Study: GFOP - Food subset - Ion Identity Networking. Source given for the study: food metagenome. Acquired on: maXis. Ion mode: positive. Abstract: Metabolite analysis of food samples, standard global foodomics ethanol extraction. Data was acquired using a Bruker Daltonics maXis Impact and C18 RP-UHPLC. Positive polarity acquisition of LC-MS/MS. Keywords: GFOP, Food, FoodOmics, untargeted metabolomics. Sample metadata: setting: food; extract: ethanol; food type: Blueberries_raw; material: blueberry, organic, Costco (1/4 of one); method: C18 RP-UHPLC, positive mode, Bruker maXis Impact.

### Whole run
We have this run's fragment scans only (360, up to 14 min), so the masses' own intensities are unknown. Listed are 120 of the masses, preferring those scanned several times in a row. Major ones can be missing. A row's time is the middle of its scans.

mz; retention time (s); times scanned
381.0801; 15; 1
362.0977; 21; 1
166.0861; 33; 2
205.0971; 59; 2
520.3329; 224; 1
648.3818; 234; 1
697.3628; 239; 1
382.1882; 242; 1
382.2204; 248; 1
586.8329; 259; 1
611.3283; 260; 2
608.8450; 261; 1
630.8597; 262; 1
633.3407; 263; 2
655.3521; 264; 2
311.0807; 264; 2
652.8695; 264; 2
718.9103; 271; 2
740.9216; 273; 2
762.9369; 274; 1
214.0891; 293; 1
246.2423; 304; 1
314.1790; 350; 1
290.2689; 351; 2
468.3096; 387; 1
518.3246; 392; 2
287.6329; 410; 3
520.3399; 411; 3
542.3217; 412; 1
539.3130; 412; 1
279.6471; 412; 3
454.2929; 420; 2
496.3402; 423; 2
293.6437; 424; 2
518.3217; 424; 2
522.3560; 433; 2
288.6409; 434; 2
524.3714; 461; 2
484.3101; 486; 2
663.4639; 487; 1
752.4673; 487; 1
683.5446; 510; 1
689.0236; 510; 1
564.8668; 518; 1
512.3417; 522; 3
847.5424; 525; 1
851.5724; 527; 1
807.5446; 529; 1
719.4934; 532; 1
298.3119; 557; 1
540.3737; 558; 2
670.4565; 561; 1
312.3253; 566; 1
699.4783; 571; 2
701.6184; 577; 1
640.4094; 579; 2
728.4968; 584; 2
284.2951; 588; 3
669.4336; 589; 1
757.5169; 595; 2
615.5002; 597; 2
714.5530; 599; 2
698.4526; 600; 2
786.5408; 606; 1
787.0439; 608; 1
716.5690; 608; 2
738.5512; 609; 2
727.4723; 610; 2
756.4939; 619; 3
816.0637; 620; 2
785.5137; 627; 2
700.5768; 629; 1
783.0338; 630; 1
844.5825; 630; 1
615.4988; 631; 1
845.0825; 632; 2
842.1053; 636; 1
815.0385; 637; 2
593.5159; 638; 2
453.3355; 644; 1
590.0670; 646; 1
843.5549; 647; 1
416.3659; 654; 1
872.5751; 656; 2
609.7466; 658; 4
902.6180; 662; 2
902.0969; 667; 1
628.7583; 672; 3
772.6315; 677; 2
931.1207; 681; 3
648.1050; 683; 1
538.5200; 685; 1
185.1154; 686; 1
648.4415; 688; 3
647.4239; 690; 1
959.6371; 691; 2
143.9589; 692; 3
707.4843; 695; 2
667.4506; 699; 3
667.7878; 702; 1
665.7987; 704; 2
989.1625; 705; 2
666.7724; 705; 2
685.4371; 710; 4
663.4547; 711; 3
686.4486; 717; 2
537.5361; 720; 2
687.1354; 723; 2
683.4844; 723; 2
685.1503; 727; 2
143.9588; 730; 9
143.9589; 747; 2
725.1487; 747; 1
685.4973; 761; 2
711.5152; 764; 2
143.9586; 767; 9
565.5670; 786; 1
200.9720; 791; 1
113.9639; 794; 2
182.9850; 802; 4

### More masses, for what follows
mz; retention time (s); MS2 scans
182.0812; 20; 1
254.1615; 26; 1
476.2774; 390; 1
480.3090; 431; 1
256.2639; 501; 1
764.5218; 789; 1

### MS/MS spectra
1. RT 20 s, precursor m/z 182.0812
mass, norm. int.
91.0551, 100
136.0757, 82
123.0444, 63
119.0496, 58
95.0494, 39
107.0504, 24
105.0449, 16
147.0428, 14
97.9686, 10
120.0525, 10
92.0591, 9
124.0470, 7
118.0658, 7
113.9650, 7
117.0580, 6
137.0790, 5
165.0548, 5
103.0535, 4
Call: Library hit: Tyrosine; C9H11NO3; [M+H]+; NC(Cc1ccc(O)cc1)C(=O)O. (Carboxylic acids and derivatives).
Peak assignments: 91.0551 C7H7+ benzyl/tropylium | 95.0494 C6H7O+ (loss of C3H5NO2) | 103.0535 C8H7+ (loss of CH5NO3) | 118.0658 C8H8N+ (loss of CH2O2 + H2O) | 119.0496 C8H7O+ (loss of CH5NO2) | 123.0444 C7H7O2+ (loss of C2H5NO) | 136.0757 C8H10NO+ tyrosine immonium | 165.0548 C9H9O3+ (loss of NH3)

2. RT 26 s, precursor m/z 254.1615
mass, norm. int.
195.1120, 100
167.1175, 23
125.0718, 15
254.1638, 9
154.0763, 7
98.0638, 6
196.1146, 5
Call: Tentatively Verpacamide A, NC(N)=NCCCC1NC(=O)C2CCCN2C1=O or a related isomer (C11H19N5O2, [M+H]+). Estimated probability 0.68. Class: Carboxylic acids and derivatives.
Peak assignments: 125.0718 C6H9N2O+ (loss of C5H11N3O) | 167.1175 C9H15N2O+ (loss of C2H5N3O) | 195.1120 C8H13N5O+• | 254.1638 C11H20N5O2+ (precursor)

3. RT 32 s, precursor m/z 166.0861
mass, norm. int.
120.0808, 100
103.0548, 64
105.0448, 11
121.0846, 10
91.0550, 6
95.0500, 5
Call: Neutral formula C9H11NO2 ([M+H]+); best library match Phenylalanine, SMILES NC(Cc1ccccc1)C(=O)O. Stereochemistry is not determined.
Peak assignments: 91.0550 C7H7+ benzyl/tropylium | 95.0500 C6H7O+ (loss of C3H5NO) | 103.0548 C8H7+ (loss of CH5NO2) | 120.0808 C8H10N+ phenylalanine immonium

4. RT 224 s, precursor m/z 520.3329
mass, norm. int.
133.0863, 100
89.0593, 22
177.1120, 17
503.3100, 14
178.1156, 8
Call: C22H46O12, [M+NH4]+: undecaethylene glycol or an isomer (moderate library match). OCCOCCOCCOCCOCCOCCOCCOCCOCCOCCOCCO.
Peak assignments: 89.0593 C4H9O2+ | 133.0863 C6H13O3+ | 177.1120 C8H17O4+

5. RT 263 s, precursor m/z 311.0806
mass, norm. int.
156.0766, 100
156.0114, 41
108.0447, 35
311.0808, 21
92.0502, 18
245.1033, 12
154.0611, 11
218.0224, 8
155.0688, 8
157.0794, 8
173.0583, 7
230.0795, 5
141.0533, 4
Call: [M+H]+ of C12H14N4O4S, probably Sulfadimethoxine, COc1cc(NS(=O)(=O)c2ccc(N)cc2)nc(OC)n1. Estimated probability 0.79. Class: Benzene and substituted derivatives.
Peak assignments: 92.0502 C6H6N+ | 108.0447 C6H6NO+ | 154.0611 C6H8N3O2+ (loss of C6H7NO2S) | 156.0114 C6H6NO2S+ (loss of C6H9N3O2) | 156.0766 C6H10N3O2+ (loss of C6H5NO2S) | 218.0224 C6H8N3O4S+ (loss of C6H7N) | 245.1033 C12H13N4O2+ (loss of H2O2S) | 311.0808 C12H15N4O4S+ (precursor)
Candidates for C12H14N4O4S [M+H]+, with the chance of each: 79% Sulfadimethoxine, COc1cc(NS(=O)(=O)c2ccc(N)cc2)nc(OC)n1 | 9% sulphamoprine, COc1cc(OC)nc(NS(=O)(=O)c2ccc(N)cc2)n1 | 5% Sulfadoxine, COc1ncnc(NS(=O)(=O)c2ccc(N)cc2)c1OC | 7% something else

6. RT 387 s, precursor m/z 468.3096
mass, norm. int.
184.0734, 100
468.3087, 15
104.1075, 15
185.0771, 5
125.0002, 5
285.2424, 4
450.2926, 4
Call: Lipid: LPC 14:0 (C22H46NO7P, [M+H]+). Branching and the place of the chain on the backbone are not determined.
Peak assignments: 104.1075 C5H14NO+ | 125.0002 C2H6O4P+ | 184.0734 C5H15NO4P+ | 285.2424 C17H33O3+ (loss of C5H14NO4P) | 468.3087 C22H47NO7P+ (precursor)

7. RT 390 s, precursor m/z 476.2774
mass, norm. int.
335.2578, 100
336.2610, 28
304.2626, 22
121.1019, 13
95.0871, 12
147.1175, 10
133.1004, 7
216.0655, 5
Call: Lipid: LPE 18:3 (C23H42NO7P, [M+H]+).
Peak assignments: 121.1019 C9H13+ | 133.1004 C10H13+ | 147.1175 C11H15+ | 216.0655 C12H10NO3+ | 304.2626 C20H34NO+ (loss of C3H9O6P) | 335.2578 C21H35O3+ (loss of C2H8NO4P)

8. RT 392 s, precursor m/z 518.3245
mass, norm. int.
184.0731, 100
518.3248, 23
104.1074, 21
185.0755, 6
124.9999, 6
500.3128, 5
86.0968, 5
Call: Level 3: LPC 18:3 | C26H48NO7P | [M+H]+. Double-bond position and branching are not determined.
Peak assignments: 86.0968 C5H12N+ | 104.1074 C5H14NO+ | 124.9999 C2H6O4P+ | 184.0731 C5H15NO4P+ | 500.3128 C26H47NO6P+ (loss of H2O) | 518.3248 C26H49NO7P+ (precursor)

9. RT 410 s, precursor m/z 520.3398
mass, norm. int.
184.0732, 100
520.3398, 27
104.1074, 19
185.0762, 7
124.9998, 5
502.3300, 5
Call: [M+H]+ of LPC 18:2, C26H50NO7P (rule-based lipid annotation).
Peak assignments: 104.1074 C5H14NO+ | 124.9998 C2H6O4P+ | 184.0732 C5H15NO4P+ | 502.3300 C26H49NO6P+ (loss of H2O) | 520.3398 C26H51NO7P+ (precursor)

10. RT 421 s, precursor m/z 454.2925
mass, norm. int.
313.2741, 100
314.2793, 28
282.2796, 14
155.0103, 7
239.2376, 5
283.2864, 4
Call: Lipid: LPE 16:0 (C21H44NO7P, [M+H]+). The spectrum gives chain length, not branching or attachment site.
Peak assignments: 155.0103 C3H8O5P+ | 239.2376 C16H31O+ | 282.2796 C18H36NO+ (loss of C3H9O6P) | 313.2741 C19H37O3+ (loss of C2H8NO4P)

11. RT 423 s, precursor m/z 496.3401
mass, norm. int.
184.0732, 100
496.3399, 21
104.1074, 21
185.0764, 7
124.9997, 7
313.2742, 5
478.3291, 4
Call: Lipid: LPC 16:0 (C24H50NO7P, [M+H]+).
Peak assignments: 104.1074 C5H14NO+ | 124.9997 C2H6O4P+ | 184.0732 C5H15NO4P+ | 313.2742 C19H37O3+ (loss of C5H14NO4P) | 478.3291 C24H49NO6P+ (loss of H2O) | 496.3399 C24H51NO7P+ (precursor)

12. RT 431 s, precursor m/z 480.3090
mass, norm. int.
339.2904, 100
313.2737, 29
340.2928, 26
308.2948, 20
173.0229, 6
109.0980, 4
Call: lysophosphatidylethanolamine; LPE 18:1; C23H46NO7P; [M+H]+. The chain is known only by its carbons and double bonds.
Peak assignments: 308.2948 C20H38NO+ (loss of C3H9O6P) | 313.2737 C19H37O3+ (loss of C4H10NO4P) | 339.2904 C21H39O3+ (loss of C2H8NO4P)

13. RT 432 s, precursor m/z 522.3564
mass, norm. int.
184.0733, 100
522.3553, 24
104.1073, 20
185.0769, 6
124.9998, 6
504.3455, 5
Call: Lipid: LPC 18:1 (C26H52NO7P, [M+H]+). Double-bond position and branching are not determined.
Peak assignments: 104.1073 C5H14NO+ | 124.9998 C2H6O4P+ | 184.0733 C5H15NO4P+ | 504.3455 C26H51NO6P+ (loss of H2O) | 522.3553 C26H53NO7P+ (precursor)

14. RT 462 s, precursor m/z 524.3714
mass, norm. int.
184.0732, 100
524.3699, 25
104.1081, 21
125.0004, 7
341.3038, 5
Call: Fragments are those of a lysophosphatidylcholine. Mass fits LPC 18:0, C26H54NO7P, as [M+H]+. The spectrum gives chain length, not branching or attachment site.
Peak assignments: 104.1081 C5H14NO+ | 125.0004 C2H6O4P+ | 184.0732 C5H15NO4P+ | 524.3699 C26H55NO7P+ (precursor)

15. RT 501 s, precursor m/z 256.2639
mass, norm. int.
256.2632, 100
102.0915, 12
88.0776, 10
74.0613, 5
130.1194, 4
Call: Tentatively Palmitamide, CCCCCCCCCCCCCCCC(N)=O or a related isomer (C16H33NO, [M+H]+).

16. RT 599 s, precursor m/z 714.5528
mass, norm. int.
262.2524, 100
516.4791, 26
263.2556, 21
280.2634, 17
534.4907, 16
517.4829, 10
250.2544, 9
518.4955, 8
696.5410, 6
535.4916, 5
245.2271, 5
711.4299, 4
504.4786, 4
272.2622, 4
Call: Tentatively the lipid HexCer 34:2;O3 (C40H75NO9, [M+H]+). Estimated probability 0.53.
Peak assignments: 245.2271 C18H29+ | 250.2544 C17H32N+ | 262.2524 C18H32N+ | 280.2634 C18H34NO+ | 504.4786 C33H62NO2+ | 516.4791 C34H62NO2+ (loss of C6H14O7) | 518.4955 C34H64NO2+ (loss of C6H12O7) | 534.4907 C34H64NO3+ (loss of C6H12O6) | 696.5410 C40H74NO8+ (loss of H2O)

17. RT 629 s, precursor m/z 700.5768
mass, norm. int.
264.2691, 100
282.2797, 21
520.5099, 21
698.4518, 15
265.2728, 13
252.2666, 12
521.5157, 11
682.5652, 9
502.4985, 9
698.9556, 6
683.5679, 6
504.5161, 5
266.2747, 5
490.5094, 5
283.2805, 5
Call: Tentatively the lipid HexCer 34:1;O2 (C40H77NO8, [M+H]+). Estimated probability 0.61.
Peak assignments: 264.2691 C18H34N+ | 282.2797 C18H36NO+ | 502.4985 C34H64NO+ (loss of C6H14O7) | 504.5161 C34H66NO+ (loss of C6H12O7) | 520.5099 C34H66NO2+ (loss of C6H12O6) | 682.5652 C40H76NO7+ (loss of H2O)

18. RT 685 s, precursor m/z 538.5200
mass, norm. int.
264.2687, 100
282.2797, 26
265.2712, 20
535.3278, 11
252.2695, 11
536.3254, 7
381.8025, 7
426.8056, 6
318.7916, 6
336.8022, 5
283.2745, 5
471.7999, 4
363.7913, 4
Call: Fragments are those of a ceramide. Mass fits Cer 18:1;O2/16:0, C34H67NO3, as [M+H]+.
Peak assignments: 252.2695 C17H34N+ | 264.2687 C18H34N+ | 282.2797 C18H36NO+

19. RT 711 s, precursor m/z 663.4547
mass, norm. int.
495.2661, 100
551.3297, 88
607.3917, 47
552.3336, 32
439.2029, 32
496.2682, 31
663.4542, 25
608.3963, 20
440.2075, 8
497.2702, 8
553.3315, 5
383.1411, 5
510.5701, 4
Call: [M+H]+ of Tris(2,4-di-tert-butylphenyl)phosphate (C42H63O4P); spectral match. CC(C)(C)c1ccc(OP(=O)(Oc2ccc(C(C)(C)C)cc2C(C)(C)C)Oc2ccc(C(C)(C)C)cc2C(C)(C)C)c(C(C)(C)C)c1.
Peak assignments: 383.1411 C22H24O4P+ | 439.2029 C26H32O4P+ | 495.2661 C30H40O4P+ (loss of C12H24) | 551.3297 C34H48O4P+ (loss of C8H16) | 607.3917 C38H56O4P+ (loss of C4H8) | 663.4542 C42H64O4P+ (precursor)

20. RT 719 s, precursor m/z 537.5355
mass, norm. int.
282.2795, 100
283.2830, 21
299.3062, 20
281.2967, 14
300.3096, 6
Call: Tentatively N-[2-(hexadecanoylamino)ethyl]hexadecanamide, CCCCCCCCCCCCCCCC(=O)NCCNC(=O)CCCCCCCCCCCCCCC or a related isomer (C34H68N2O2, [M+H]+). Estimated probability 0.68.
Peak assignments: 281.2967 C18H37N2+ | 282.2795 C18H36NO+ | 299.3062 C18H39N2O+

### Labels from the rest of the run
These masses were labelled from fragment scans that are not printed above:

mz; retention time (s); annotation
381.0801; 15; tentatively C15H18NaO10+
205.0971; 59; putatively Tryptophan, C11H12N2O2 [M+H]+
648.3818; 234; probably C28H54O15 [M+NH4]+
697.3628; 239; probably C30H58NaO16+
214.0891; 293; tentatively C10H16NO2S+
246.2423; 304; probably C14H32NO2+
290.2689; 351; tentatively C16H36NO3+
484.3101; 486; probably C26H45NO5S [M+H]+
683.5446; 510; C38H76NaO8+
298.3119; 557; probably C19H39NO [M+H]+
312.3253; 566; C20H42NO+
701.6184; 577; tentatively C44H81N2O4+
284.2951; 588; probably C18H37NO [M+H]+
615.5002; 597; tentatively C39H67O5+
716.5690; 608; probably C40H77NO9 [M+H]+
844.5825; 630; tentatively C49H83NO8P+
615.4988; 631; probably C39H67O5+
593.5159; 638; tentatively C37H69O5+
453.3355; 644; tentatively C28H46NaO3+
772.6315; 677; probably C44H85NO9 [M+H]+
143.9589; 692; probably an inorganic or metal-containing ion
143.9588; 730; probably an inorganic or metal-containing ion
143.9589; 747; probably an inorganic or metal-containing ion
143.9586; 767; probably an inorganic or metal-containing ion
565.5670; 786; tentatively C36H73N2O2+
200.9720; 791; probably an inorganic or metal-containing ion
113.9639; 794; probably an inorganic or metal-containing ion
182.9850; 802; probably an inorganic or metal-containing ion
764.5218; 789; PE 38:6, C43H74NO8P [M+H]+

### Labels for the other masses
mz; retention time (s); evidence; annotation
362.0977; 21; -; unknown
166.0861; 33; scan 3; putatively Phenylalanine, C9H11NO2 [M+H]+
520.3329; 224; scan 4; tentatively undecaethylene glycol or an isomer, C22H46O12 [M+NH4]+, usually a lab contaminant
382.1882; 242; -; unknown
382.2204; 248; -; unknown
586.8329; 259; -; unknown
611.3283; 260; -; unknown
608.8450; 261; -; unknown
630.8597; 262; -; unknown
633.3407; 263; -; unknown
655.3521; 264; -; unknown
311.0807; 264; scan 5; likely Sulfadimethoxine, C12H14N4O4S [M+H]+, often an added standard
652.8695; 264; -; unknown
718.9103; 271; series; probably an ethoxylated polymer, one of a series 44.026 Da apart in neutral mass
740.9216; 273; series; probably an ethoxylated polymer, one of a series 44.026 Da apart in neutral mass
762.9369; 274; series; probably an ethoxylated polymer, one of a series 44.026 Da apart in neutral mass
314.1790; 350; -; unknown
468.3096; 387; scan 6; LPC 14:0, C22H46NO7P [M+H]+
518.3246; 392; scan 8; LPC 18:3, C26H48NO7P [M+H]+
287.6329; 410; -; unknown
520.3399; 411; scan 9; LPC 18:2, C26H50NO7P [M+H]+
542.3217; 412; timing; probably [M+Na]+ of the molecule that gives 520.3399 (LPC 18:2)
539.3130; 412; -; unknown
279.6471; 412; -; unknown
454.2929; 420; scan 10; LPE 16:0, C21H44NO7P [M+H]+
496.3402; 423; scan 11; LPC 16:0, C24H50NO7P [M+H]+
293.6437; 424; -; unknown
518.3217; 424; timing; probably [M+Na]+ of the molecule that gives 496.3402 (LPC 16:0)
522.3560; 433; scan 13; LPC 18:1, C26H52NO7P [M+H]+
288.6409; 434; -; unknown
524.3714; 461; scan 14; LPC 18:0, C26H54NO7P [M+H]+
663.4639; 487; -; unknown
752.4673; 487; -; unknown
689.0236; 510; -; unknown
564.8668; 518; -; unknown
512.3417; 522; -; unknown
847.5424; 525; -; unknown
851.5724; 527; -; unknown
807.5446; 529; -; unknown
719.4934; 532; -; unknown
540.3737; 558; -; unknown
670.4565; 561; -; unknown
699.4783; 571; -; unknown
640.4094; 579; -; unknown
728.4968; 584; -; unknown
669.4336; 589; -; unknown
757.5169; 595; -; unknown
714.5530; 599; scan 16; tentatively HexCer 34:2;O3, C40H75NO9 [M+H]+
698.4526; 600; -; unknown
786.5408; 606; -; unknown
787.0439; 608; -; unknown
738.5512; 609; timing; probably [M+Na]+ of the molecule that gives 716.5690 (C40H77NO9)
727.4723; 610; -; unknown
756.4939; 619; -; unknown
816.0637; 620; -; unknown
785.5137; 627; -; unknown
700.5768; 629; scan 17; tentatively HexCer 34:1;O2, C40H77NO8 [M+H]+
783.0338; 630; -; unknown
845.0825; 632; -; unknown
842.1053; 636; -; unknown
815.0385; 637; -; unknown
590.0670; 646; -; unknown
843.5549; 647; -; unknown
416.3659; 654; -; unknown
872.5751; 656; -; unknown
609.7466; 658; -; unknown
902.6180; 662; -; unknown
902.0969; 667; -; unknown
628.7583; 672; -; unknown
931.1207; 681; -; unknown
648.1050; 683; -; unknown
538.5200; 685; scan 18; Cer 18:1;O2/16:0, C34H67NO3 [M+H]+
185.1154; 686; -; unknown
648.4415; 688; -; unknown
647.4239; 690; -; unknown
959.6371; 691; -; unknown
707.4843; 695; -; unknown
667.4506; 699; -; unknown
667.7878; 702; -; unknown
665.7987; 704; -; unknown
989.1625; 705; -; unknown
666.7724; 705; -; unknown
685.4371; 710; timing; probably [M+Na]+ of the molecule that gives 663.4547 (putatively Tris(2,4-di-tert-butylphenyl)phosphate), usually a lab contaminant
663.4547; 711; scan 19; putatively Tris(2,4-di-tert-butylphenyl)phosphate, C42H63O4P [M+H]+, usually a lab contaminant
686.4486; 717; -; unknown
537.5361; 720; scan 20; tentatively N-[2-(hexadecanoylamino)ethyl]hexadecanamide or an isomer, C34H68N2O2 [M+H]+, usually a lab contaminant
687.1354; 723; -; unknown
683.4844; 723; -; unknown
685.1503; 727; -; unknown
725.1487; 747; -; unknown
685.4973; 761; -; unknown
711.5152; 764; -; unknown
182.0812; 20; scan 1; putatively Tyrosine, C9H11NO3 [M+H]+
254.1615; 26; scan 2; tentatively Verpacamide A or an isomer, C11H19N5O2 [M+H]+
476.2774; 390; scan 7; LPE 18:3, C23H42NO7P [M+H]+
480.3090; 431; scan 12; LPE 18:1, C23H46NO7P [M+H]+
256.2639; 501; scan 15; tentatively Palmitamide or an isomer, C16H33NO [M+H]+, usually a lab contaminant

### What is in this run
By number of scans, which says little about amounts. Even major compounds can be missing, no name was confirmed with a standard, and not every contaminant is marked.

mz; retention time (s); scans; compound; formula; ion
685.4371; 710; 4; putatively Tris(2,4-di-tert-butylphenyl)phosphate, usually a lab contaminant; C42H63O4P; probably [M+Na]+
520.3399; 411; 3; LPC 18:2; C26H50NO7P; [M+H]+
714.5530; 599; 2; tentatively HexCer 34:2;O3; C40H75NO9; [M+H]+
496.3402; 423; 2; LPC 16:0; C24H50NO7P; [M+H]+
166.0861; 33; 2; putatively Phenylalanine; C9H11NO2; [M+H]+
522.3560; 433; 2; LPC 18:1; C26H52NO7P; [M+H]+
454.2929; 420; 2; LPE 16:0; C21H44NO7P; [M+H]+
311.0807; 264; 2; likely Sulfadimethoxine, often an added standard; C12H14N4O4S; [M+H]+
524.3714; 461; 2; LPC 18:0; C26H54NO7P; [M+H]+
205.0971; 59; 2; putatively Tryptophan; C11H12N2O2; [M+H]+
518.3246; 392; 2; LPC 18:3; C26H48NO7P; [M+H]+
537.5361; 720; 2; tentatively N-[2-(hexadecanoylamino)ethyl]hexadecanamide or an isomer, usually a lab contaminant; C34H68N2O2; [M+H]+
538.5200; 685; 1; Cer 18:1;O2/16:0; C34H67NO3; [M+H]+
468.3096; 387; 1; LPC 14:0; C22H46NO7P; [M+H]+
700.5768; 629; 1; tentatively HexCer 34:1;O2; C40H77NO8; [M+H]+
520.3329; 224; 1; tentatively undecaethylene glycol or an isomer, usually a lab contaminant; C22H46O12; [M+NH4]+
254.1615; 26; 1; tentatively Verpacamide A or an isomer; C11H19N5O2; [M+H]+
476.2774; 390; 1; LPE 18:3; C23H42NO7P; [M+H]+
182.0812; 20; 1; putatively Tyrosine; C9H11NO3; [M+H]+
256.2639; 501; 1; tentatively Palmitamide or an isomer, usually a lab contaminant; C16H33NO; [M+H]+
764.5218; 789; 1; PE 38:6; C43H74NO8P; [M+H]+
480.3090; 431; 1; LPE 18:1; C23H46NO7P; [M+H]+